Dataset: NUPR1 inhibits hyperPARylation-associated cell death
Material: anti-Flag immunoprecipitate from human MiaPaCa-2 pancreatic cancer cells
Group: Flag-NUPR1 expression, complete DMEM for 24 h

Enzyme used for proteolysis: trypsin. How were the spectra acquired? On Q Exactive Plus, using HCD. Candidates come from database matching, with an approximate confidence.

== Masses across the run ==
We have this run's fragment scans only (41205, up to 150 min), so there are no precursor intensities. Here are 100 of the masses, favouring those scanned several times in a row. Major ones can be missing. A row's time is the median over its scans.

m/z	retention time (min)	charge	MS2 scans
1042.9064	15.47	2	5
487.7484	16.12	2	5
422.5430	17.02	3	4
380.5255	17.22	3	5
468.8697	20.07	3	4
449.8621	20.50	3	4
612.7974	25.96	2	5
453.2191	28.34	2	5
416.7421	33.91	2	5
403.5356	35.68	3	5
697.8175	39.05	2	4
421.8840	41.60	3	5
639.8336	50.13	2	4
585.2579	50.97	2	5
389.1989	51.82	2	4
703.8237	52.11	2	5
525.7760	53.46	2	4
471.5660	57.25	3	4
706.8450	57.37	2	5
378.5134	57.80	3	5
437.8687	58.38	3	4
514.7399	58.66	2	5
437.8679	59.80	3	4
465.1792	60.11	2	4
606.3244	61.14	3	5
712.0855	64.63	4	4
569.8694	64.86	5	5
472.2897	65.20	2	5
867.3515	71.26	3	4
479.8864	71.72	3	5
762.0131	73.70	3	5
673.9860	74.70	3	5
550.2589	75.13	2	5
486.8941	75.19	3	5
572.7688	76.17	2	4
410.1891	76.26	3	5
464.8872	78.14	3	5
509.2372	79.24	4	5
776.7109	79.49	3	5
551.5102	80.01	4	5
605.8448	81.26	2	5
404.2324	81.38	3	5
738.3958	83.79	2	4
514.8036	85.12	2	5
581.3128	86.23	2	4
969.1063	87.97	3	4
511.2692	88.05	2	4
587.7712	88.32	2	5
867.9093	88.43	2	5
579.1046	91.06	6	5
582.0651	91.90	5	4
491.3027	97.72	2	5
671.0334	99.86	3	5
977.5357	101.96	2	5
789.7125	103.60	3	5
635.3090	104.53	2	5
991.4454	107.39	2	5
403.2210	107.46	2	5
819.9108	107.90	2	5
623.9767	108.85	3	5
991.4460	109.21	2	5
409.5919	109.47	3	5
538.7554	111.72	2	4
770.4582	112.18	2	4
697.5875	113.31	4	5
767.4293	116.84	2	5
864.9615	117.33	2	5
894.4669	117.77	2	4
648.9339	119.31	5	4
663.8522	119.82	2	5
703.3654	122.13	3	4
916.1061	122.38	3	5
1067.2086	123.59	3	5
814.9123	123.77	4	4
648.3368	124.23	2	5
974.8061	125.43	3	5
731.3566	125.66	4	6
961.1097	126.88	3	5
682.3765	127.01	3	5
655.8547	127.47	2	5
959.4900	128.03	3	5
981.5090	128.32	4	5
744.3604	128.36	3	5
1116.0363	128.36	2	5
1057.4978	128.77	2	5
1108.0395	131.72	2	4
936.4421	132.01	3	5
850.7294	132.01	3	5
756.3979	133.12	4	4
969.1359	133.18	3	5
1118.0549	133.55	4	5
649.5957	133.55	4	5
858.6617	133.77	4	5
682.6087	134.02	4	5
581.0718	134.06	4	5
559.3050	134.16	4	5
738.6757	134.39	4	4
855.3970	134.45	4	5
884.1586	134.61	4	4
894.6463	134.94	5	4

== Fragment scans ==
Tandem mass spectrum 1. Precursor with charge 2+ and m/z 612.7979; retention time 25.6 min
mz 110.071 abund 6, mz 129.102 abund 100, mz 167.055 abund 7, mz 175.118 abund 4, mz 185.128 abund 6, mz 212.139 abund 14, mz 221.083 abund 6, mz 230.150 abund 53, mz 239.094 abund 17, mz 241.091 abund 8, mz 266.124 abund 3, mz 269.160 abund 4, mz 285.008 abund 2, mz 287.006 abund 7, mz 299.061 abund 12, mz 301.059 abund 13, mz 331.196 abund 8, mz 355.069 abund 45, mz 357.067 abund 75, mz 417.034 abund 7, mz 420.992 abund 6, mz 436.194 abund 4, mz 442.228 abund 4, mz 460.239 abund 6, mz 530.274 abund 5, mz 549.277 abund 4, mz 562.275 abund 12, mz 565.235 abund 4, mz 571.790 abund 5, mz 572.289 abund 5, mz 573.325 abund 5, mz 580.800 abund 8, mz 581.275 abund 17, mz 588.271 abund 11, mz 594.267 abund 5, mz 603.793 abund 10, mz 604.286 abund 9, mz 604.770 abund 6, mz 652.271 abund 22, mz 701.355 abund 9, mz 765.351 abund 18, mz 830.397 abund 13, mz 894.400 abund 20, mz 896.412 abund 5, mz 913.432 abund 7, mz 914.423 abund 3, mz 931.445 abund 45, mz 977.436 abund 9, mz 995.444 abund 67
Ion assignments: y_1 at 175.118; y_3 at 436.194; y_4 at 565.235; y_5 at 652.271; y_6 at 765.351; y_7 at 894.400; y_8 at 995.444; y_9^2 at 562.275; b_2 at 230.150; b_3 at 331.196; b_4 at 460.239; b_5 at 573.325; y_5-CH4SO at 588.271; y_6-CH4SO at 701.355; y_7-CH4SO at 830.397; y_8-CH4SO at 931.445; y_8-H2O at 977.436; y_9-CH4SO^2 at 530.274; b_2-H2O at 212.139; b_4-H2O at 442.228; p-CH4SO^2 at 580.800; p-H2O^2 at 603.793; p-NH3^2 at 604.286
Assignment: TKTEISEM[Oxidation]NR 99%

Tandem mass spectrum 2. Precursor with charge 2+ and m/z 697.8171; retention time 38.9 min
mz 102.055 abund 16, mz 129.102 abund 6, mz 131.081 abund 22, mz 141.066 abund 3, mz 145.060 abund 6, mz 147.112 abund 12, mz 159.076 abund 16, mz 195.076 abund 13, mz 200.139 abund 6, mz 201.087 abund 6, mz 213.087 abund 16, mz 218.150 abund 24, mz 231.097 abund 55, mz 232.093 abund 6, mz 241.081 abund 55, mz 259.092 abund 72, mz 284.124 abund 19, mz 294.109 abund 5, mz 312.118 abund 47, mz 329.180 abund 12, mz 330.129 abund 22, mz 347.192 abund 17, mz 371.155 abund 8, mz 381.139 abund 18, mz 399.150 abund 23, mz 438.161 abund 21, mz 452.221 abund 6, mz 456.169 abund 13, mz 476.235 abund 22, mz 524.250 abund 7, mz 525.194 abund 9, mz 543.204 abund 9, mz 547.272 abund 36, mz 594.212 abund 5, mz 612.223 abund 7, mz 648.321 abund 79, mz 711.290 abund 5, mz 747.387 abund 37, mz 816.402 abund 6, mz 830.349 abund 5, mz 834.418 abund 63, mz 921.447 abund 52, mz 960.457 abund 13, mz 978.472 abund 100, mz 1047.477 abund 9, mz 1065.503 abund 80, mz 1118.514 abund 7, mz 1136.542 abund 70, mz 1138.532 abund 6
Ion assignments: y_1 at 147.112; y_2 at 218.150; y_3 at 347.192; y_4 at 476.235; y_5 at 547.272; y_6 at 648.321; y_7 at 747.387; y_8 at 834.418; y_9 at 921.447; y_10 at 978.472; y_11 at 1065.503; y_12 at 1136.542; b_2 at 259.092; b_3 at 330.129; y_1-H2O at 129.102; y_2-H2O at 200.139; y_3-H2O at 329.180; y_8-H2O at 816.402; y_9-H2O^2 at 452.221; y_10-H2O at 960.457; y_11-H2O^2 at 524.250; b_2-H2O at 241.081; b_3-H2O at 312.118; b_4-H2O at 399.150; b_5-H2O at 456.169; b_6-H2O at 543.204; b_9-H2O at 830.349; a_1 at 102.055; a_2 at 231.097; AS-CO internal at 131.081; AS-H2O internal at 141.066; SG internal at 145.060; AS internal at 159.076; EA internal at 201.087; SGS internal at 232.093
Assignment: EEASGSSVTAEEAK 99%

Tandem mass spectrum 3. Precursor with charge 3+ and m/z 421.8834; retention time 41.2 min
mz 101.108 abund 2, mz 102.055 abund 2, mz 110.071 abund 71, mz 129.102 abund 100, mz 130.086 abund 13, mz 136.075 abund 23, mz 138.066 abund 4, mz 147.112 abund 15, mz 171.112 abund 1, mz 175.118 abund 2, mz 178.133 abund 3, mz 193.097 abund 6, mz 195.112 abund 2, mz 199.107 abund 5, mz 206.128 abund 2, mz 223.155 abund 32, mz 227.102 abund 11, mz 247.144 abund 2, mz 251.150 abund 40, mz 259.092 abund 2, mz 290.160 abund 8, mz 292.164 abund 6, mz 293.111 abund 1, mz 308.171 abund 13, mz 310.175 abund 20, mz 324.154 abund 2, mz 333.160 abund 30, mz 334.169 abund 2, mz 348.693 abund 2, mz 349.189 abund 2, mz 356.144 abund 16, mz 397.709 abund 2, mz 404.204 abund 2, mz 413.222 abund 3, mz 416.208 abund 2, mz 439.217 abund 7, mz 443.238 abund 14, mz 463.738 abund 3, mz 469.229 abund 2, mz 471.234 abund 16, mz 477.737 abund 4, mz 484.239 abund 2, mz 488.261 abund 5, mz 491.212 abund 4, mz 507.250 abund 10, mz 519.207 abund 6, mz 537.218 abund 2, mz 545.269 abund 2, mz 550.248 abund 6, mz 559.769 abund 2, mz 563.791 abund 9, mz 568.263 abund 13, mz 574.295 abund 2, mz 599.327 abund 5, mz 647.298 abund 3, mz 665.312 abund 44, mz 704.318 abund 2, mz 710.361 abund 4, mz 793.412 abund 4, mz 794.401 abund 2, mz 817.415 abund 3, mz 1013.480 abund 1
Ion assignments: y_1 at 147.112; y_2 at 310.175; y_3 at 439.217; y_4 at 568.263; y_5 at 665.312; y_5^2 at 333.160; y_6 at 793.412; y_8^2 at 507.250; y_9^2 at 563.791; b_2 at 251.150; b_3 at 308.171; b_4 at 471.234; b_5 at 599.327; b_6^2 at 348.693; b_8^2 at 477.737; y_1-H2O at 129.102; y_1-NH3 at 130.086; y_2-H2O at 292.164; y_4-H2O at 550.248; y_5-H2O at 647.298; y_5-H2O^2 at 324.154; b_3-H2O at 290.160; a_2 at 223.155; a_4 at 443.238; p-NH3^3 at 416.208; LG internal at 171.112; PE-CO internal at 199.107; PE internal at 227.102; EE internal at 259.092; EY internal at 293.111; GYK internal at 349.189; PEE internal at 356.144; KPEE internal at 484.239; PEEY internal at 519.207; imm K at 101.108; imm E at 102.055; imm H at 110.071; imm Y at 136.075
Assignment: HLGYKPEEYK 99%

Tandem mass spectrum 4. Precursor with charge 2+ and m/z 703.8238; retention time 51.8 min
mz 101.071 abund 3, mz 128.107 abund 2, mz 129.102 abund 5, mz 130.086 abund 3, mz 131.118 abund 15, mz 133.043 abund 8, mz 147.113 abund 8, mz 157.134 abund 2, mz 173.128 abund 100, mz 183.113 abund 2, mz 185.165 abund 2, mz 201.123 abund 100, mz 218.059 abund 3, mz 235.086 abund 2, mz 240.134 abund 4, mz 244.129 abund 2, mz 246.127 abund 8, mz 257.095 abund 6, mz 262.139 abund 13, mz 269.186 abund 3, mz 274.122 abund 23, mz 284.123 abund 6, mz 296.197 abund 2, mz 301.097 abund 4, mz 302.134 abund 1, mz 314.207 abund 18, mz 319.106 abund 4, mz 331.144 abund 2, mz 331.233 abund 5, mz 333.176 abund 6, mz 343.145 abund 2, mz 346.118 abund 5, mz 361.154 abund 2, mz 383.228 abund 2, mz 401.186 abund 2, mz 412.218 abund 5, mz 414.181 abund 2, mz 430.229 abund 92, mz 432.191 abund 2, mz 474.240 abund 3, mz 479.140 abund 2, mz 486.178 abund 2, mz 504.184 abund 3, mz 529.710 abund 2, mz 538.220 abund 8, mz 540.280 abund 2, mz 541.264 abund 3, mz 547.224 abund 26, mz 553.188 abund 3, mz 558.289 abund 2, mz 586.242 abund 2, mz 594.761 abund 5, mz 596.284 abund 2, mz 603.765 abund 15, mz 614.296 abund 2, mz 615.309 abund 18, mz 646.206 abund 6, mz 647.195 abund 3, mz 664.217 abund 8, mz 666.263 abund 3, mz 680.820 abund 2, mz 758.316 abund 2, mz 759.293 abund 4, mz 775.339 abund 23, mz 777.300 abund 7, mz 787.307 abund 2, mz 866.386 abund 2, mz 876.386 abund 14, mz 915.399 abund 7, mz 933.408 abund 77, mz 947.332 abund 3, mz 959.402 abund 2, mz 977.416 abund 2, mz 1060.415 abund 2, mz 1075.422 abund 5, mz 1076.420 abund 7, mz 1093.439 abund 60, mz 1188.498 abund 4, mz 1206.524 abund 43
Ion assignments: y_1 at 147.113; y_2 at 262.139; y_3 at 333.176; y_4 at 430.229; y_5 at 558.289; y_6 at 615.309; y_7 at 775.339; y_8 at 876.386; y_9 at 933.408; y_10 at 1093.439; y_10^2 at 547.224; y_11 at 1206.524; y_11^2 at 603.765; b_2 at 201.123; b_3 at 314.207; b_4 at 474.240; b_9 at 977.416; y_1-H2O at 129.102; y_1-NH3 at 130.086; y_2-H2O at 244.129; y_4-H2O at 412.218; y_5-H2O at 540.280; y_5-NH3 at 541.264; y_7-NH3 at 758.316; y_9-H2O at 915.399; y_10-H2O at 1075.422; y_10-NH3 at 1076.420; y_10-H2O^2 at 538.220; y_11-H2O^2 at 594.761; b_2-H2O at 183.113; b_3-H2O at 296.197; b_6-H2O at 614.296; b_9-H2O at 959.402; a_2 at 173.128; C[Carbamidomethyl]G internal at 218.059; LC[Carbamidomethyl]-CO internal at 246.127; LC[Carbamidomethyl] internal at 274.122; PAD internal at 284.123; C[Carbamidomethyl]GT-H2O internal at 301.097; C[Carbamidomethyl]GT internal at 319.106; LC[Carbamidomethyl]G internal at 331.144; C[Carbamidomethyl]GQ internal at 346.118; LC[Carbamidomethyl]GT internal at 432.191; C[Carbamidomethyl]GTC[Carbamidomethyl] internal at 479.140; imm Q at 101.071; imm C(cam) at 133.043
Assignment: TVLC[Carbamidomethyl]GTC[Carbamidomethyl]GQPADK 99%

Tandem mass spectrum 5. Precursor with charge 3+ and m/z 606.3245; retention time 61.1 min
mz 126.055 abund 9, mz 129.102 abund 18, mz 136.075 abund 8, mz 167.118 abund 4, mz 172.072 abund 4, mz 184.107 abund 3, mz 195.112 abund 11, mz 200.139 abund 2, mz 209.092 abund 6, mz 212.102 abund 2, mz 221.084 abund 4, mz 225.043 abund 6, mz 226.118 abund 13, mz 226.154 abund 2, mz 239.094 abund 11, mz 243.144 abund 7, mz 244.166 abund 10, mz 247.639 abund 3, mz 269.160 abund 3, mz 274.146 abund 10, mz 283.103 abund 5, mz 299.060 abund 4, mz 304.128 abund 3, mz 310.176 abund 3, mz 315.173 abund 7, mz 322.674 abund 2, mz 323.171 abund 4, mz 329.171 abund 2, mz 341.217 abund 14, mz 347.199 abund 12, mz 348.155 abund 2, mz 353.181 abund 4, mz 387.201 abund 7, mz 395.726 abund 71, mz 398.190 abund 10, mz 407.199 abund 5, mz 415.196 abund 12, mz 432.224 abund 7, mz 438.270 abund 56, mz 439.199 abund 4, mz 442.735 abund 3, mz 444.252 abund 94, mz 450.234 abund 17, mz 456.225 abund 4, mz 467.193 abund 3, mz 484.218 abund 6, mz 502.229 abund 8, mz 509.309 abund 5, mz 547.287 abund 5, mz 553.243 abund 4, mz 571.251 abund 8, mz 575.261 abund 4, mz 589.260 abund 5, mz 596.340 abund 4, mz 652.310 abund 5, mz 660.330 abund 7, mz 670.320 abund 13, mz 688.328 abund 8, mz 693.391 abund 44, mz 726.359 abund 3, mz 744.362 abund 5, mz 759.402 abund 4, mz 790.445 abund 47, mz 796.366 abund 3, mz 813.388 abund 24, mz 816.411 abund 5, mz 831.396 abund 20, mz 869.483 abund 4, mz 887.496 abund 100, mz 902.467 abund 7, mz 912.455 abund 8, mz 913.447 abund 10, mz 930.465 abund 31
Ion assignments: y_2 at 244.166; y_3 at 341.217; y_4 at 438.270; y_5 at 509.309; y_6 at 596.340; y_7 at 693.391; y_7^2 at 347.199; y_8 at 790.445; y_8^2 at 395.726; y_9 at 887.496; y_9^2 at 444.252; b_2 at 243.144; b_5^2 at 247.639; b_6^2 at 329.171; b_7 at 744.362; b_8 at 831.396; b_9 at 930.465; y_1-H2O at 129.102; y_2-H2O at 226.154; y_9-H2O at 869.483; b_2-NH3 at 226.118; b_3-NH3 at 323.171; b_7-H2O at 726.359; b_8-H2O at 813.388; b_8-H2O^2 at 407.199; b_9-H2O at 912.455; b_9-NH3 at 913.447; a_9 at 902.467; PP-CO internal at 167.118; PP internal at 195.112; PYS internal at 348.155; PPSA internal at 353.181; PGPY internal at 415.196; PPPSA internal at 450.234; PGPYS internal at 502.229; PPPSAP internal at 547.287; PGPYSS internal at 589.260; imm Y at 136.075
Assignment: NKPGPYSSVPPPSAPPPK 99%

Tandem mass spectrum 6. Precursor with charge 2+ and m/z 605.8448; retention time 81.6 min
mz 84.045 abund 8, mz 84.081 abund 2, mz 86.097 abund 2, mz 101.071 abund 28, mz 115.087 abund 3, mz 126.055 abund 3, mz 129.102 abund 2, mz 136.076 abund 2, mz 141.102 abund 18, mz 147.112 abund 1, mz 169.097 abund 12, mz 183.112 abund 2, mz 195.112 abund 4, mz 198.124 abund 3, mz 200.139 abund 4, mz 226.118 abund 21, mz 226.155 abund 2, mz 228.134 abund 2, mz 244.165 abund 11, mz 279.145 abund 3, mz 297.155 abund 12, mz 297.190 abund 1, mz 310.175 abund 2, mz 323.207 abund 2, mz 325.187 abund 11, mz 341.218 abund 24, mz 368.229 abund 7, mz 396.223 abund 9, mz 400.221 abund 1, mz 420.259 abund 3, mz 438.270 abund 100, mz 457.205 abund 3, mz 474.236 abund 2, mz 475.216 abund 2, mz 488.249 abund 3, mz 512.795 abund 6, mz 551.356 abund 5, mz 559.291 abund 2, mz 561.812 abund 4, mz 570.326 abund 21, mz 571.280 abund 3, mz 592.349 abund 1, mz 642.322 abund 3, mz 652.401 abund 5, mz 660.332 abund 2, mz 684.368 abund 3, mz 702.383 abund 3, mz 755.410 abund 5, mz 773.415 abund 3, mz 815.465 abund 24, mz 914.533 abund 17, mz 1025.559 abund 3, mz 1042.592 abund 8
Ion assignments: y_1 at 147.112; y_2 at 244.165; y_3 at 341.218; y_4 at 438.270; y_5 at 551.356; y_6 at 652.401; y_7 at 815.465; y_8 at 914.533; y_9 at 1042.592; y_10^2 at 570.326; b_2 at 169.097; b_3 at 297.155; b_4 at 396.223; b_5 at 559.291; b_6 at 660.332; b_7 at 773.415; y_1-H2O at 129.102; y_2-H2O at 226.155; y_3-H2O at 323.207; y_4-H2O at 420.259; y_9-NH3 at 1025.559; y_9-H2O^2 at 512.795; y_10-NH3^2 at 561.812; b_3-H2O at 279.145; b_6-H2O at 642.322; b_7-H2O at 755.410; a_2 at 141.102; a_4 at 368.229; PP internal at 195.112; PQ-CO internal at 198.124; QV-CO internal at 200.139; PQ internal at 226.118; QV internal at 228.134; PQV internal at 325.187; PQVY internal at 488.249; PQVYTI internal at 702.383; imm Q-NH3 at 84.045; imm K-NH3 at 84.081; imm L/I at 86.097; imm Q at 101.071; imm Y at 136.076
Assignment: APQVYTIPPPK 99%

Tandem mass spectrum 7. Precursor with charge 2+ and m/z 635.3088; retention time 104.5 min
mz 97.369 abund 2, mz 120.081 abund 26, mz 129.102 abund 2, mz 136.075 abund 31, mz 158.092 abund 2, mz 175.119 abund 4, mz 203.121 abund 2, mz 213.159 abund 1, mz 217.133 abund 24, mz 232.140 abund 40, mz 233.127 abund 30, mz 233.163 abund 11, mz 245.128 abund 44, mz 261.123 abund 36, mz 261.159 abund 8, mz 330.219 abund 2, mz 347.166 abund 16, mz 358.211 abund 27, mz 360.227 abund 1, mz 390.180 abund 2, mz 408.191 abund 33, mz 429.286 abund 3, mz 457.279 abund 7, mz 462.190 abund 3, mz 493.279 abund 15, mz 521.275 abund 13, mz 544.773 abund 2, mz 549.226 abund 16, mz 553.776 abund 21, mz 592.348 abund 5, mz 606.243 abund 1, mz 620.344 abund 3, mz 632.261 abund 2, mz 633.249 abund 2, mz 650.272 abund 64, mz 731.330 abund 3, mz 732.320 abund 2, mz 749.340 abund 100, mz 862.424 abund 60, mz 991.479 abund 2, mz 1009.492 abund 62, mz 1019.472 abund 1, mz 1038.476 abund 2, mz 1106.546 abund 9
Ion assignments: y_1 at 175.119; y_2 at 232.140; y_3 at 347.166; y_4 at 462.190; y_5 at 549.226; y_6 at 650.272; y_7 at 749.340; y_8 at 862.424; y_9 at 1009.492; y_10 at 1106.546; y_10^2 at 553.776; b_2 at 261.123; b_3 at 408.191; b_4 at 521.275; b_5 at 620.344; b_9 at 1038.476; y_1-NH3 at 158.092; y_6-H2O at 632.261; y_6-NH3 at 633.249; y_7-H2O at 731.330; y_7-NH3 at 732.320; y_9-H2O at 991.479; y_10-H2O^2 at 544.773; b_3-H2O at 390.180; a_2 at 233.127; a_4 at 493.279; a_5 at 592.348; IV internal at 213.159; PF-CO internal at 217.133; FI-CO internal at 233.163; PF internal at 245.128; FI internal at 261.159; PFI internal at 358.211; FIV internal at 360.227; PFIV internal at 457.279; imm F at 120.081; imm Y at 136.075
Assignment: YPFIVTSDDGR 99%

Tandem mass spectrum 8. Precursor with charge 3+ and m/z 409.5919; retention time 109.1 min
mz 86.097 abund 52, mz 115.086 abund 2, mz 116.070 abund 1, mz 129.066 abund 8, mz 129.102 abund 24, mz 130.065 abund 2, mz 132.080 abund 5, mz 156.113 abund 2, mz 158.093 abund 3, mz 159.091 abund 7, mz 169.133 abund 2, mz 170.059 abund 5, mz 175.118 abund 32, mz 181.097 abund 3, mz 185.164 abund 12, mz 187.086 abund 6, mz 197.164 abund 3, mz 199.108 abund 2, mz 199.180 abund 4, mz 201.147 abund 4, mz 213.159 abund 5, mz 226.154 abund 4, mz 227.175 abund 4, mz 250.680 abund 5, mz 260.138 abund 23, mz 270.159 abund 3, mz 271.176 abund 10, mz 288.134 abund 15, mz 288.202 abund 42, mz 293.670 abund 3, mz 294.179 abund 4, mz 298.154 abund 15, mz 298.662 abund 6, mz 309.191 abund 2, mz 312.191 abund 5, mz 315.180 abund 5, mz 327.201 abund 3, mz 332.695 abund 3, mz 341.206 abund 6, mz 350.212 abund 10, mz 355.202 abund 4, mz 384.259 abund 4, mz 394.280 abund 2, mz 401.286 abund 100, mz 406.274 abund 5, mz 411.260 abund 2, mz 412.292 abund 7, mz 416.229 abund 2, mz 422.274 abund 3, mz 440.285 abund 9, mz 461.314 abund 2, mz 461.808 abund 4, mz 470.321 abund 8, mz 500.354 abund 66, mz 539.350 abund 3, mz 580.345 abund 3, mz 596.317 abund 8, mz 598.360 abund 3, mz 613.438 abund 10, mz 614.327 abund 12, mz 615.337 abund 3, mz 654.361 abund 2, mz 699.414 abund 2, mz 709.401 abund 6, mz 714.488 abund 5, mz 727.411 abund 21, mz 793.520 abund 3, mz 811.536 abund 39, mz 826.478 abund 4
Ion assignments: y_1 at 175.118; y_2 at 288.202; y_3 at 401.286; y_3^2 at 201.147; y_4 at 500.354; y_4^2 at 250.680; y_5 at 613.438; y_6 at 714.488; y_7 at 811.536; y_7^2 at 406.274; y_8^2 at 470.321; b_2 at 288.134; b_3 at 416.229; b_5 at 614.327; b_6 at 727.411; b_7 at 826.478; y_1-NH3 at 158.093; y_2-NH3 at 271.176; y_3-NH3 at 384.259; y_7-H2O at 793.520; y_8-H2O^2 at 461.314; y_8-NH3^2 at 461.808; b_5-H2O at 596.317; b_5-H2O^2 at 298.662; b_6-H2O at 709.401; b_6-H2O^2 at 355.202; a_2 at 260.138; a_6 at 699.414; PT-H2O internal at 181.097; LV-CO internal at 185.164; PT internal at 199.108; IL-CO internal at 199.180; LV internal at 213.159; KP internal at 226.154; IL internal at 227.175; PTL-H2O internal at 294.179; KPT-H2O internal at 309.191; PTL internal at 312.191; WK internal at 315.180; KPT internal at 327.201; PTLV internal at 411.260; KPTL internal at 440.285; imm L/I at 86.097; imm W at 159.091
Assignment: TWKPTLVILR 99%

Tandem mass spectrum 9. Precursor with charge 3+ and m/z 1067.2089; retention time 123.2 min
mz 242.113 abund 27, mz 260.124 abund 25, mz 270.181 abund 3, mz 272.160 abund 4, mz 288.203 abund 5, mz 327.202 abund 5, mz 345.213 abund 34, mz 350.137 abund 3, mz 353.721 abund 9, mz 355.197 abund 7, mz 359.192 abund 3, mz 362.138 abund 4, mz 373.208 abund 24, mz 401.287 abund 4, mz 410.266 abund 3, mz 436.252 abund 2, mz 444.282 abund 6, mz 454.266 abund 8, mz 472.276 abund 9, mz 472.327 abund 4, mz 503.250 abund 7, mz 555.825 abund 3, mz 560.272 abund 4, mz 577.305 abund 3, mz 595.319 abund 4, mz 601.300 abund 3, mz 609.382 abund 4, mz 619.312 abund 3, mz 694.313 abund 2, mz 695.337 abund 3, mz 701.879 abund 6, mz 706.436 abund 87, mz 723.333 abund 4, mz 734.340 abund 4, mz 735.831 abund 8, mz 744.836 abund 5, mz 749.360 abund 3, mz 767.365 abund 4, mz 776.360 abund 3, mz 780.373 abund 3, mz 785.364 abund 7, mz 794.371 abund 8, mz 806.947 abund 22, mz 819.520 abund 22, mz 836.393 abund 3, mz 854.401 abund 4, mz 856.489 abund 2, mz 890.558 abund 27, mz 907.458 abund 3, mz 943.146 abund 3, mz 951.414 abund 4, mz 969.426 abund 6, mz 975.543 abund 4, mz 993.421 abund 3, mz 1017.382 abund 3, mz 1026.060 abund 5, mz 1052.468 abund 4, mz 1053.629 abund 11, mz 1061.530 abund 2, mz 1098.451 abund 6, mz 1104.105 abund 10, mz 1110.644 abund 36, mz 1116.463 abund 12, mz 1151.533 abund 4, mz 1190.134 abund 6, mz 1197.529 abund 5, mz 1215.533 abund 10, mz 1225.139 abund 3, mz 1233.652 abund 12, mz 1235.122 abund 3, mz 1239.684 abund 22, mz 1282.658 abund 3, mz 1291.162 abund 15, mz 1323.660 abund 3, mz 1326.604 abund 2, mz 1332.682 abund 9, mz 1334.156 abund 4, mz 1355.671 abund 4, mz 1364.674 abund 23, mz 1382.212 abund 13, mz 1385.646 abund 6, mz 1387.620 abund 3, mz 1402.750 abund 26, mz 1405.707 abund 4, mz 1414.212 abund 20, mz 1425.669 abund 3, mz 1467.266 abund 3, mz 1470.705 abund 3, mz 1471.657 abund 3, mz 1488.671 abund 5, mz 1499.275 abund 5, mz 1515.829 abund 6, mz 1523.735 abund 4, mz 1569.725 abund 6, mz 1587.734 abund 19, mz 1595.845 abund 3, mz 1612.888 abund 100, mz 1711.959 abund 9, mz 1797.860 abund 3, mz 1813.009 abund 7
Ion assignments: y_2 at 288.203; y_3 at 401.287; y_4 at 472.327; y_5 at 609.382; y_6 at 706.436; y_6^2 at 353.721; y_7 at 819.520; y_7^2 at 410.266; y_8 at 890.558; y_9 at 1053.629; y_10 at 1110.644; y_10^2 at 555.825; y_11 at 1239.684; y_12 at 1402.750; y_12^2 at 701.879; y_13 at 1515.829; y_14 at 1612.888; y_14^2 at 806.947; y_15 at 1711.959; y_15^2 at 856.489; y_16 at 1813.009; y_17^2 at 975.543; y_18^2 at 1026.060; y_20^2 at 1104.105; y_22^2 at 1190.134; y_23^2 at 1233.652; y_24^2 at 1291.162; y_26^2 at 1414.212; y_28^2 at 1499.275; b_3 at 260.124; b_4 at 373.208; b_5 at 472.276; b_6 at 619.312; b_7 at 734.340; b_10 at 993.421; b_14 at 1387.620; b_14^2 at 694.313; b_15 at 1488.671; b_15^2 at 744.836; b_16 at 1587.734; b_16^2 at 794.371; b_18 at 1797.860; y_6-NH3^2 at 345.213; y_14-NH3 at 1595.845; y_23-NH3^2 at 1225.139; y_24-NH3^2 at 1282.658; y_26-CH4SO^2 at 1382.212; y_26-NH3^2 at 1405.707; y_28-CH4SO^2 at 1467.266; b_3-H2O at 242.113; b_4-H2O at 355.197; b_5-H2O at 454.266; b_6-H2O at 601.300; b_15-H2O^2 at 735.831; b_16-CH4SO at 1523.735; b_16-H2O at 1569.725; b_16-H2O^2 at 785.364; a_5 at 444.282; p-NH3^3 at 1061.530; GIV internal at 270.181; TGI internal at 272.160; YEG internal at 350.137; VM[Oxidation]D internal at 362.138; PIYE internal at 503.250; PIYEG internal at 560.272; PIYEGY internal at 723.333
Assignment: TTGIVM[Oxidation]DSGDGVTHTVPIYEGYALPHAILR 99%

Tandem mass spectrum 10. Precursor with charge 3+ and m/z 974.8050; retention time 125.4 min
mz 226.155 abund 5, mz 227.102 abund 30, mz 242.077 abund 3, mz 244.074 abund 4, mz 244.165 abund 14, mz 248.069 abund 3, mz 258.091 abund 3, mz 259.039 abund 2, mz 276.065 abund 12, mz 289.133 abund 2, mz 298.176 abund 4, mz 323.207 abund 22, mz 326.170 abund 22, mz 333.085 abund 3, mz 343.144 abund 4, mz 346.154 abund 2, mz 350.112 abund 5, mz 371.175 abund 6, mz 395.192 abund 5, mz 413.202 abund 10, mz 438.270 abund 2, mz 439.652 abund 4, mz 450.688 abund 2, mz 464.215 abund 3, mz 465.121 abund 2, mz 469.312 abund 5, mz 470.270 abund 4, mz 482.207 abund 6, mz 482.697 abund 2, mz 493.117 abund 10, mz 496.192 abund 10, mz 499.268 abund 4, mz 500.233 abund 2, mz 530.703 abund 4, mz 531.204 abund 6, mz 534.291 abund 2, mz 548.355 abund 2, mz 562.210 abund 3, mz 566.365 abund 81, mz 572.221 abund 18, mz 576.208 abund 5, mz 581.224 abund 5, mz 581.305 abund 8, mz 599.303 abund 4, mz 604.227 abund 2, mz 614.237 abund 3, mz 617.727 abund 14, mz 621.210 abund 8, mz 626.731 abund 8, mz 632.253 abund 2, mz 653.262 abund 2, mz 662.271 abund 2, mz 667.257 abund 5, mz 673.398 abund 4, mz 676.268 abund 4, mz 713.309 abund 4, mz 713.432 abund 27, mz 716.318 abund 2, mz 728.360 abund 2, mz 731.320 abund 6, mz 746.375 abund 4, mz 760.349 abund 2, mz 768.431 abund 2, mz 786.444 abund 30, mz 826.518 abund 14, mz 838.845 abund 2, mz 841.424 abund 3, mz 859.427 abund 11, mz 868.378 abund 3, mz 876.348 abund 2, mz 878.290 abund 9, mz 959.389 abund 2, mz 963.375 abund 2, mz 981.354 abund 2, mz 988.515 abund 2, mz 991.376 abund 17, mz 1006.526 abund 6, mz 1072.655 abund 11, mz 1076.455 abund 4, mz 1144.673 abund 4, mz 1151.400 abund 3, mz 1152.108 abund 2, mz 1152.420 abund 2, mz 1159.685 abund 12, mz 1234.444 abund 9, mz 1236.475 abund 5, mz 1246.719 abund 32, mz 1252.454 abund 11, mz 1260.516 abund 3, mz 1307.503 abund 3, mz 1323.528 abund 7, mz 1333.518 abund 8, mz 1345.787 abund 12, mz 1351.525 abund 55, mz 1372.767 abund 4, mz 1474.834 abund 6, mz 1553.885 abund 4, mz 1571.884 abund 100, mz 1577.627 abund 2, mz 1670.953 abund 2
Ion assignments: y_2 at 244.165; y_4 at 469.312; y_5 at 566.365; y_6 at 713.432; y_7 at 826.518; y_9 at 1072.655; y_10 at 1159.685; y_11 at 1246.719; y_12 at 1345.787; y_12^2 at 673.398; y_13 at 1474.834; y_14 at 1571.884; y_14^2 at 786.444; y_15 at 1670.953; b_2 at 276.065; b_3 at 333.085; b_4 at 493.117; b_5 at 621.210; b_7 at 878.290; b_7^2 at 439.652; b_8 at 991.376; b_8^2 at 496.192; b_9 at 1151.400; b_9^2 at 576.208; b_10 at 1252.454; b_10^2 at 626.731; b_11 at 1351.525; b_11^2 at 676.268; b_13 at 1577.627; b_14^2 at 838.845; y_2-H2O at 226.155; y_14-H2O at 1553.885; b_10-H2O at 1234.444; b_10-H2O^2 at 617.727; b_11-H2O at 1333.518; b_11-H2O^2 at 667.257; a_2 at 248.069; a_4 at 465.121; a_11 at 1323.528; PE internal at 227.102; PC[Carbamidomethyl] internal at 258.091; C[Carbamidomethyl]K internal at 289.133; TVP internal at 298.176; PPK internal at 323.207; VPE internal at 326.170; GC[Carbamidomethyl]K internal at 346.154; PC[Carbamidomethyl]I internal at 371.175; PEVS internal at 413.202; KPC[Carbamidomethyl]I internal at 499.268; PEVSS internal at 500.233; PC[Carbamidomethyl]IC[Carbamidomethyl] internal at 531.204; PEVSSV internal at 599.303; PC[Carbamidomethyl]IC[Carbamidomethyl]T internal at 632.253; PC[Carbamidomethyl]IC[Carbamidomethyl]TV internal at 731.320
Assignment: DC[Carbamidomethyl]GC[Carbamidomethyl]KPC[Carbamidomethyl]IC[Carbamidomethyl]TVPEVSSVFIFPPKPK 99%

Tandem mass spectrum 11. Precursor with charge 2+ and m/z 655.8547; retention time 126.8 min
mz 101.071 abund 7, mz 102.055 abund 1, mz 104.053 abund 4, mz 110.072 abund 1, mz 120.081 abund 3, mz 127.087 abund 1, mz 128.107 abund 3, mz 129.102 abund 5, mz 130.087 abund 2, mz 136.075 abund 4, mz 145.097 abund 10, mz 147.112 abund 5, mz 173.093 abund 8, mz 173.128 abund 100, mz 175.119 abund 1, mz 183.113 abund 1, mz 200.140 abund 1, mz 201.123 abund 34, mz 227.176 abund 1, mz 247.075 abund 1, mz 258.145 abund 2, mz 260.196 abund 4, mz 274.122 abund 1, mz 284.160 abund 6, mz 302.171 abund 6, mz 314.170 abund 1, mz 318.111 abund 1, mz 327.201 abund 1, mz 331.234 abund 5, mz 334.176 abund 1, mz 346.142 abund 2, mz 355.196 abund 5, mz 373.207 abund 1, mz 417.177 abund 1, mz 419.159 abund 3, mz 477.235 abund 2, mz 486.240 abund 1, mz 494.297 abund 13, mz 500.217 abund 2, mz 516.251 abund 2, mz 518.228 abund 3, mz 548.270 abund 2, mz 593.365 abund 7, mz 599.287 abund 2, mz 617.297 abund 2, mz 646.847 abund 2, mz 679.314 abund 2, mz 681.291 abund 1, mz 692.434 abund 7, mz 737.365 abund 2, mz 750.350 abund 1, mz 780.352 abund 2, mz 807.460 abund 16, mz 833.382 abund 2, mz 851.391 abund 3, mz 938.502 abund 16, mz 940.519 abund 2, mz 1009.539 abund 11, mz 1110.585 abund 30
Ion assignments: y_1 at 147.112; y_2 at 260.196; y_3 at 331.234; y_4 at 494.297; y_5 at 593.365; y_6 at 692.434; y_7 at 807.460; y_8 at 938.502; y_9 at 1009.539; y_10 at 1110.585; b_2 at 201.123; b_3 at 302.171; b_4 at 373.207; y_1-H2O at 129.102; y_1-NH3 at 130.087; b_2-H2O at 183.113; b_3-H2O at 284.160; b_4-H2O at 355.196; b_5-H2O at 486.240; a_2 at 173.128; p-H2O^2 at 646.847; TA-CO internal at 145.097; TA internal at 173.093; MD internal at 247.075; DVV internal at 314.170; AMD internal at 318.111; VYA internal at 334.176; MDV internal at 346.142; AMDV internal at 417.177; TAMD internal at 419.159; DVVY internal at 477.235; imm M at 104.053; imm Y at 136.075
Assignment: TVTAMDVVYALK 99%

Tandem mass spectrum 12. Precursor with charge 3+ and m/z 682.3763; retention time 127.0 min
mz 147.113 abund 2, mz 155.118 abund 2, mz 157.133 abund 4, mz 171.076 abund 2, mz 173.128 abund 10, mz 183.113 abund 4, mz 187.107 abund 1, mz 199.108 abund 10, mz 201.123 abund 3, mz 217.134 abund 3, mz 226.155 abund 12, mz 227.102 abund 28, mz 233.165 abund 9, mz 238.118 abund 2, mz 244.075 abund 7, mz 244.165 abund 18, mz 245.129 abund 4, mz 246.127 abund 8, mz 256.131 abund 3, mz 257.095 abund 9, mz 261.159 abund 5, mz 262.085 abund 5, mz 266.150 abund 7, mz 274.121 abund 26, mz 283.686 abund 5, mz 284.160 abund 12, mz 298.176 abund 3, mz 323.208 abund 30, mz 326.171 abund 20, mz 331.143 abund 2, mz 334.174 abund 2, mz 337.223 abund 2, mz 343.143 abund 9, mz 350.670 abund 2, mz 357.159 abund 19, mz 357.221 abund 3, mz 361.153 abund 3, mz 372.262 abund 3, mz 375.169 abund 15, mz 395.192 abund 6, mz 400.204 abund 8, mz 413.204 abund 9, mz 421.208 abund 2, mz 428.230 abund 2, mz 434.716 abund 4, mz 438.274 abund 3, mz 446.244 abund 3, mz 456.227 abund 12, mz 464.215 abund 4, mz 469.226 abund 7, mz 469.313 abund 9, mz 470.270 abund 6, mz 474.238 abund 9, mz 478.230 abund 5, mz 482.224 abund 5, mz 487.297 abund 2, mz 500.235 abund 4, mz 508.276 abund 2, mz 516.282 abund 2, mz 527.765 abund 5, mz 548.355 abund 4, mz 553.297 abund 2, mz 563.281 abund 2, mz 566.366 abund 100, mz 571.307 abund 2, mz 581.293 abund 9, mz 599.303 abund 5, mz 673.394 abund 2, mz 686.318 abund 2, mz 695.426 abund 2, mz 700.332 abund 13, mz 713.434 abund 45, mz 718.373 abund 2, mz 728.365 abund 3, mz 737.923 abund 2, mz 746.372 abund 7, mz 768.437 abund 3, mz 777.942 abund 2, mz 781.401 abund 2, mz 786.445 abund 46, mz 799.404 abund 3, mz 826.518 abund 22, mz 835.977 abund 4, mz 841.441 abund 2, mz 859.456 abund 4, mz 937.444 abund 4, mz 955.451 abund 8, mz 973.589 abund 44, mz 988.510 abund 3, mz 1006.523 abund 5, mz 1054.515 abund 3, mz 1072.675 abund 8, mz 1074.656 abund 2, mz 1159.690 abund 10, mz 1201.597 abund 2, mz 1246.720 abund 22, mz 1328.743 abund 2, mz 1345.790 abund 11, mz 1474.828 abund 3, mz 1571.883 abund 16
Relative to scan 10, the neutral mass is about 877.29 Da lighter. The peaks in common include that scan's y_7, y_10, y_11, y_12, y_12^2, y_13, y_14 and y_14^2. Moved by the same mass: that scan's b_9 to 274.121 (b_2 here), b_10 to 375.169 (b_3 here), b_11 to 474.238 (b_4 here), b_13 to 700.332 (b_6 here).
Ion assignments: y_1 at 147.113; y_2 at 244.165; y_3 at 372.262; y_4 at 469.313; y_5 at 566.366; y_5^2 at 283.686; y_6 at 713.434; y_6^2 at 357.221; y_7 at 826.518; y_8 at 973.589; y_8^2 at 487.297; y_10 at 1159.690; y_11 at 1246.720; y_12 at 1345.790; y_12^2 at 673.394; y_13 at 1474.828; y_13^2 at 737.923; y_14 at 1571.883; y_14^2 at 786.445; y_15^2 at 835.977; b_2 at 274.121; b_3 at 375.169; b_4 at 474.238; b_6 at 700.332; b_7 at 799.404; y_2-H2O at 226.155; b_3-H2O at 357.159; b_4-H2O at 456.227; b_9-H2O at 955.451; b_10-H2O at 1054.515; b_11-H2O at 1201.597; a_2 at 246.127; a_4 at 446.244; TV-CO internal at 173.128; TV-H2O internal at 183.113; VS internal at 187.107; PE-CO internal at 199.108; TV internal at 201.123; FP-CO internal at 217.134; PE internal at 227.102; FI-CO internal at 233.165; C[Carbamidomethyl]T-H2O internal at 244.075; FP internal at 245.129; FI internal at 261.159; C[Carbamidomethyl]T internal at 262.085; TVP internal at 298.176; PPK internal at 323.208; VPE internal at 326.171; SVF internal at 334.174; C[Carbamidomethyl]TV-H2O internal at 343.143; C[Carbamidomethyl]TV internal at 361.153; PEVS internal at 413.204; SSVF internal at 421.208; PEVSS internal at 500.235; PEVSSV internal at 599.303
Assignment: IC[Carbamidomethyl]TVPEVSSVFIFPPKPK 99%

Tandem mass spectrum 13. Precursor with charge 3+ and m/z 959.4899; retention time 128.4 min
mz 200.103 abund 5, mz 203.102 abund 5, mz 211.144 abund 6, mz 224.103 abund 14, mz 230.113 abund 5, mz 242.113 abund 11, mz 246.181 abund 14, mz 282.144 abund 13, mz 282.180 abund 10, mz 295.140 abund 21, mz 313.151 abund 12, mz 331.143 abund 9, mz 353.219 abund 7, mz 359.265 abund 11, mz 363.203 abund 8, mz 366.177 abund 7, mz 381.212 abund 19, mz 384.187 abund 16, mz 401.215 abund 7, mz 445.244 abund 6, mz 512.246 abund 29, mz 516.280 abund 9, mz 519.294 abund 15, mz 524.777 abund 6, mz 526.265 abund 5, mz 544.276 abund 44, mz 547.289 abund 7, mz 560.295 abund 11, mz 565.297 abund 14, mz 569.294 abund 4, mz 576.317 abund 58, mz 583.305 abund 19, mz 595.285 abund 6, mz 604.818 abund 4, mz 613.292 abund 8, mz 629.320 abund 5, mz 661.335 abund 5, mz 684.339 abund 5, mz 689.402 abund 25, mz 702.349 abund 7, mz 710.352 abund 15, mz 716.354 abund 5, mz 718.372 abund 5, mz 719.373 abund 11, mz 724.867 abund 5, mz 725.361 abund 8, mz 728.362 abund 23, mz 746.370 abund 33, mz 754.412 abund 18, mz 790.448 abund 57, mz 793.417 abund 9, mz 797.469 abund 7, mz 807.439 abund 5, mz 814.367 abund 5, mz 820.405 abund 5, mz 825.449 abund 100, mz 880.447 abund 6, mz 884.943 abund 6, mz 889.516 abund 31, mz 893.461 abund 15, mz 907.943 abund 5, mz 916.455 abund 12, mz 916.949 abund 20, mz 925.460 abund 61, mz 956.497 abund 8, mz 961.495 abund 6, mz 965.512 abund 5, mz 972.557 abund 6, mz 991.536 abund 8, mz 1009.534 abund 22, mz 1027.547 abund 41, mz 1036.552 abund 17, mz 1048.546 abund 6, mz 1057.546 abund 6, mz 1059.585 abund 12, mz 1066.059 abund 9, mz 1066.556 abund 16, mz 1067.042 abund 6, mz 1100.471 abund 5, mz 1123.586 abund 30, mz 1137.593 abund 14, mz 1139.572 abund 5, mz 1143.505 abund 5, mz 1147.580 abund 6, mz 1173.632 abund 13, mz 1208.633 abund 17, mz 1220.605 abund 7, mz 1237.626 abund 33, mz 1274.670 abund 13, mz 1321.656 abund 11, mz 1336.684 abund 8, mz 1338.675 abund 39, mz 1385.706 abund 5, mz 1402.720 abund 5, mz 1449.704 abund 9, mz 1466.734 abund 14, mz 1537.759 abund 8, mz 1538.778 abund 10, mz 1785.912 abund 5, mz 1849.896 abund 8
Ion assignments: y_2 at 246.181; y_3 at 359.265; y_4 at 519.294; y_5 at 576.317; y_6 at 689.402; y_7 at 790.448; y_8 at 889.516; y_9 at 1036.552; y_10 at 1123.586; y_11 at 1237.626; y_12 at 1338.675; y_13 at 1466.734; y_14 at 1537.759; y_18 at 1849.896; y_18^2 at 925.460; y_22^2 at 1147.580; b_2 at 203.102; b_6 at 583.305; b_7 at 746.370; b_9 at 956.497; b_10 at 1027.547; b_16 at 1538.778; y_9-CH4SO at 972.557; y_10-CH4SO at 1059.585; y_11-CH4SO at 1173.632; y_11-NH3 at 1220.605; y_12-CH4SO at 1274.670; y_13-NH3 at 1449.704; y_13-H2O^2 at 724.867; y_13-NH3^2 at 725.361; y_18-CH4SO at 1785.912; y_18-CH4SO^2 at 893.461; y_18-H2O^2 at 916.455; y_18-NH3^2 at 916.949; b_3-H2O at 282.144; b_6-H2O at 565.297; b_7-H2O at 728.362; b_10-H2O at 1009.534; a_7 at 718.372; AQ internal at 200.103; PL internal at 211.144; PGS-H2O internal at 224.103; QT internal at 230.113; PGS internal at 242.113; PLA internal at 282.180; APGS internal at 313.151; LGC[Carbamidomethyl] internal at 331.143; PPSV internal at 381.212; PGSAA internal at 384.187; YPLA internal at 445.244; PGSAAQ internal at 512.246; PPSVY internal at 544.276
Assignment: TTPPSVYPLAPGSAAQTNSM[Oxidation]VTLGC[Carbamidomethyl]LVK 99%

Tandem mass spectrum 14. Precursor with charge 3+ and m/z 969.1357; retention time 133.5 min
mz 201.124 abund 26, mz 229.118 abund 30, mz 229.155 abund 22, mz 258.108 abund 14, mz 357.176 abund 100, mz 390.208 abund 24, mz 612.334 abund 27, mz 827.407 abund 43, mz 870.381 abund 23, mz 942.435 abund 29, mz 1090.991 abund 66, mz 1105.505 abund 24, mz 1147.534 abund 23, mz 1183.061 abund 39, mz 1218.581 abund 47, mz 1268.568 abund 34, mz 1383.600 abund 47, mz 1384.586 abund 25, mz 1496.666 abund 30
Ion assignments: y_3 at 390.208; y_7 at 827.407; y_8 at 942.435; y_9 at 1105.505; y_10 at 1268.568; y_11 at 1383.600; y_12 at 1496.666; y_14^2 at 870.381; y_18^2 at 1090.991; y_19^2 at 1147.534; y_20^2 at 1183.061; y_21^2 at 1218.581; b_2 at 229.118; b_3 at 357.176; b_6 at 612.334; a_2 at 201.124; EQ internal at 258.108
Assignment: VEQIAAIAQELNELDYYDSHNVNTR 99%

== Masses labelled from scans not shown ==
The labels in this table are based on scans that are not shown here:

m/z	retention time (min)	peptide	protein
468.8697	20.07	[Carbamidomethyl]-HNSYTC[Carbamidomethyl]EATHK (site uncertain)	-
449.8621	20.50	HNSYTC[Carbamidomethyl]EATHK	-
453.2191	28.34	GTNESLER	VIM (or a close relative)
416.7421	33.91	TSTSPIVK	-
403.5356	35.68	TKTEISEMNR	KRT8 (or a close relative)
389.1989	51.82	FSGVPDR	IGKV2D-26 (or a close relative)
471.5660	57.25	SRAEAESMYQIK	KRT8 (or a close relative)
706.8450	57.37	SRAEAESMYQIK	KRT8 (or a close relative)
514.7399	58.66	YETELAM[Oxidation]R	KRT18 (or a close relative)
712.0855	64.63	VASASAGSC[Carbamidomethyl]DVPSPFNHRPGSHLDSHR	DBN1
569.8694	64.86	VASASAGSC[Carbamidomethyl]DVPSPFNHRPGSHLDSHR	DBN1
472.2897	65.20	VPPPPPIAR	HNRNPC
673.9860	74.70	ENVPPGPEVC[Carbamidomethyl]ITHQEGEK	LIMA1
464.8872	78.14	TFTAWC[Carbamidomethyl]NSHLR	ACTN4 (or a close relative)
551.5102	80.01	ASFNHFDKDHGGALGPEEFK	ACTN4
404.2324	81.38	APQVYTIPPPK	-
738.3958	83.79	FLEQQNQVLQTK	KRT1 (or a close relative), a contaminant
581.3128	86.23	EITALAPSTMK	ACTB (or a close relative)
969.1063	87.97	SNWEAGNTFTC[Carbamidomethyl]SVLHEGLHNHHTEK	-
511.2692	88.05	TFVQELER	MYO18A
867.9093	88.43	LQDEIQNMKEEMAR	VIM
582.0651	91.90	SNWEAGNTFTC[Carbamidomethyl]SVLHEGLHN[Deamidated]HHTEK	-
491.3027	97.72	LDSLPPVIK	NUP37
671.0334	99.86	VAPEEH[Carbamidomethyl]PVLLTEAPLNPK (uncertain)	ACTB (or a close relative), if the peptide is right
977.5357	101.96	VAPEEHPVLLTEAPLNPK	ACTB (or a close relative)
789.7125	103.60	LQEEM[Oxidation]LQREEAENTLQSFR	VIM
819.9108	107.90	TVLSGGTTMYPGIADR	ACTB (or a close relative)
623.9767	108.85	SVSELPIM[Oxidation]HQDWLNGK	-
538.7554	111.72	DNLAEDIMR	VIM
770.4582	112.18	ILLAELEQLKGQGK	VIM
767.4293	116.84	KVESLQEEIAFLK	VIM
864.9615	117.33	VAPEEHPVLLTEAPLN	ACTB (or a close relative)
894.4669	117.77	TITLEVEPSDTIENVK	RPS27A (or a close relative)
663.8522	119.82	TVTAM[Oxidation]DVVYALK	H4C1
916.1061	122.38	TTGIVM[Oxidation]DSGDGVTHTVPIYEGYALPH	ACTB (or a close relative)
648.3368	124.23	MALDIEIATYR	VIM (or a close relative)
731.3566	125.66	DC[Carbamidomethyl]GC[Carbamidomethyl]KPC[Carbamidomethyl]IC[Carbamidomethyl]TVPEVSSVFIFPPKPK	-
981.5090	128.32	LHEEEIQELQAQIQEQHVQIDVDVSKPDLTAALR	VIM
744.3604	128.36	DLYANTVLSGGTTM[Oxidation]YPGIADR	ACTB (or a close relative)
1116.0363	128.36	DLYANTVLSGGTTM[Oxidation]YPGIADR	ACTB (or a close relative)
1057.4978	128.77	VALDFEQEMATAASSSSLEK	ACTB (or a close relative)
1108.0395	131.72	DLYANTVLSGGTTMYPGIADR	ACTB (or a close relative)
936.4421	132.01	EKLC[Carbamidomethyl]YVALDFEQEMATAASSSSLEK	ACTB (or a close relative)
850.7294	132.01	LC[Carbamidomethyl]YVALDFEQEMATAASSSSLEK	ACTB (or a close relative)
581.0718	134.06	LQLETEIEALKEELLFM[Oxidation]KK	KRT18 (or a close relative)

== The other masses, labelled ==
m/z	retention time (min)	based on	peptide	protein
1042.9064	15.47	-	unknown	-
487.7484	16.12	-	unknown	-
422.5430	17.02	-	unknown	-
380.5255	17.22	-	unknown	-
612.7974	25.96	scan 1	TKTEISEM[Oxidation]NR	KRT8 (or a close relative)
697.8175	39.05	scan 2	EEASGSSVTAEEAK	XRCC5
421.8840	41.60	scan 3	HLGYKPEEYK	MYO1C
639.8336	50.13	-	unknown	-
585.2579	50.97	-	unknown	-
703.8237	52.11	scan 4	TVLC[Carbamidomethyl]GTC[Carbamidomethyl]GQPADK	LMNA
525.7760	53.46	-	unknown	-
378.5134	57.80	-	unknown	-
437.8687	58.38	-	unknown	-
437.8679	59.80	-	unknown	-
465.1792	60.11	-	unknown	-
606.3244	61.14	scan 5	NKPGPYSSVPPPSAPPPK	NOLC1
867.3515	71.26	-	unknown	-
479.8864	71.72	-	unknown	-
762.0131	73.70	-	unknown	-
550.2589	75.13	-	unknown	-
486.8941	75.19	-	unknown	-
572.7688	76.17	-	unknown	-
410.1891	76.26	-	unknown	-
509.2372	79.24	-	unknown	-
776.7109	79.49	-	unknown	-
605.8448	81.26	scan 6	APQVYTIPPPK	-
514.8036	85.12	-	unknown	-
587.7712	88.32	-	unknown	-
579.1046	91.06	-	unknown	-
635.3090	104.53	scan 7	YPFIVTSDDGR	NT5E
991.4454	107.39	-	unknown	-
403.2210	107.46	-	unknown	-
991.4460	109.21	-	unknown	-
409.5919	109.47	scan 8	TWKPTLVILR	ARPC1B
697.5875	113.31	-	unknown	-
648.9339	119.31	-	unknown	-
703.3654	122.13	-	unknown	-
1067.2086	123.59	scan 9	TTGIVM[Oxidation]DSGDGVTHTVPIYEGYALPHAILR	ACTB (or a close relative)
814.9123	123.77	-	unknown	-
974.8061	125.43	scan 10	DC[Carbamidomethyl]GC[Carbamidomethyl]KPC[Carbamidomethyl]IC[Carbamidomethyl]TVPEVSSVFIFPPKPK	-
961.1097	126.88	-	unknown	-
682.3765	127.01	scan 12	IC[Carbamidomethyl]TVPEVSSVFIFPPKPK	-
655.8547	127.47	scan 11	TVTAMDVVYALK	H4C1
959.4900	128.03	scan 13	TTPPSVYPLAPGSAAQTNSM[Oxidation]VTLGC[Carbamidomethyl]LVK	-
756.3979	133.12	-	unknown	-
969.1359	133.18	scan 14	VEQIAAIAQELNELDYYDSHNVNTR	ACTN4
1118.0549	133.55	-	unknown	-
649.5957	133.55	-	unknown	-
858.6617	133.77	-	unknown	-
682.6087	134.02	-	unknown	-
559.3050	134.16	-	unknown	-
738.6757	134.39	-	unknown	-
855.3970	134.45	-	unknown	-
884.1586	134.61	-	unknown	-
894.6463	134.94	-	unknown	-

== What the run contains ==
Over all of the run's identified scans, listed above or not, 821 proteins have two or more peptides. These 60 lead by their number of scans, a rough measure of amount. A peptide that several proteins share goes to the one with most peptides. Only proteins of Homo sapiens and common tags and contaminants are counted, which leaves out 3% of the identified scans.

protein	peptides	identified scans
Actin, cytoplasmic 1 (ACTB, P60709)	95	1378
Vimentin (VIM, P08670)	97	1110
Plectin (PLEC, Q15149)	266	443
Keratin, type II cytoskeletal 8 (KRT8, P05787)	55	383
Keratin, type I cytoskeletal 18 (KRT18, P05783)	50	288
Alpha-actinin-4 (ACTN4, O43707)	77	284
LIM domain and actin-binding protein 1 (LIMA1, Q9UHB6)	71	196
Unconventional myosin-XVIIIa (MYO18A, Q92614)	101	178
Spectrin alpha chain, non-erythrocytic 1 (SPTAN1, Q13813)	115	168
Filamin-B (FLNB, O75369)	108	167
Prelamin-A/C (LMNA, P02545)	58	166
Spectrin beta chain, non-erythrocytic 1 (SPTBN1, Q01082)	100	154
Filamin-A (FLNA, P21333)	84	134
DNA-dependent protein kinase catalytic subunit (PRKDC, P78527)	93	130
Nucleoprotein TPR (TPR, P12270)	83	111
Drebrin (DBN1, Q16643)	32	105
Neuroblast differentiation-associated protein AHNAK (AHNAK, Q09666)	81	97
Poly [ADP-ribose] polymerase 1 (PARP1, P09874)	53	96
Heat shock cognate 71 kDa protein (HSPA8, P11142)	35	92
Keratin, type II cytoskeletal 1 (KRT1, P04264), a common contaminant	37	87
Clathrin heavy chain 1 (CLTC, Q00610)	53	86
Unconventional myosin-Ic (MYO1C, O00159)	44	82
Histone H4 (H4C1, P62805)	10	72
F-actin-capping protein subunit beta (CAPZB, P47756)	20	69
Alpha-actinin-1 (ACTN1, P12814)	33	67
Src substrate cortactin (CTTN, Q14247)	36	66
5'-nucleotidase (NT5E, P21589)	28	66
Supervillin (SVIL, O95425)	53	65
X-ray repair cross-complementing protein 6 (XRCC6, P12956)	31	63
Keratin, type I cytoskeletal 9 (KRT9, P35527), a common contaminant	29	63
Trypsin (P00761, Sus scrofa), a common contaminant	16	61
Keratin, type I cytoskeletal 10 (KRT10, P13645), a common contaminant	23	60
Keratin, type I cytoskeletal 19 (KRT19, P08727)	29	59
Ezrin (EZR, P15311)	34	56
U5 small nuclear ribonucleoprotein 200 kDa helicase (SNRNP200, O75643)	48	54
Pre-mRNA-processing-splicing factor 8 (PRPF8, Q6P2Q9)	45	54
Lamin-B1 (LMNB1, P20700)	34	54
Nuclear pore complex protein Nup205 (NUP205, Q92621)	44	52
Protein phosphatase 1 regulatory subunit 12A (PPP1R12A, O14974)	38	52
CD109 antigen (CD109, Q6YHK3)	31	50
Serine/threonine-protein kinase 38 (STK38, Q15208)	23	47
Heterogeneous nuclear ribonucleoproteins A2/B1 (HNRNPA2B1, P22626)	22	45
Tubulin alpha-1A chain (TUBA1A, Q71U36) (or a close relative)	21	44
Myoferlin (MYOF, Q9NZM1)	39	43
Heat shock protein HSP 90-beta (HSP90AB1, P08238)	28	43
Plastin-3 (PLS3, P13797)	26	43
Actin-related protein 3 (ACTR3, P61158)	19	43
F-actin-capping protein subunit alpha-1 (CAPZA1, P52907)	17	43
X-ray repair cross-complementing protein 5 (XRCC5, P13010)	28	41
Elongation factor 1-alpha 1 (EEF1A1, P68104) (or a close relative)	18	41
Ras GTPase-activating-like protein IQGAP1 (IQGAP1, P46940)	36	40
Myosin-9 (MYH9, P35579)	35	40
Actin-related protein 2/3 complex subunit 2 (ARPC2, O15144)	18	40
Lamin-B2 (LMNB2, Q03252)	30	39
Tubulin beta-4B chain (TUBB4B, P68371)	17	39
Tight junction protein 1 (TJP1, Q07157)	30	37
EF-hand domain-containing protein D2 (EFHD2, Q96C19)	18	37
E3 SUMO-protein ligase RanBP2 (RANBP2, P49792)	34	36
Nuclear pore complex protein Nup93 (NUP93, Q8N1F7)	31	36
Nucleolin (NCL, P19338)	28	36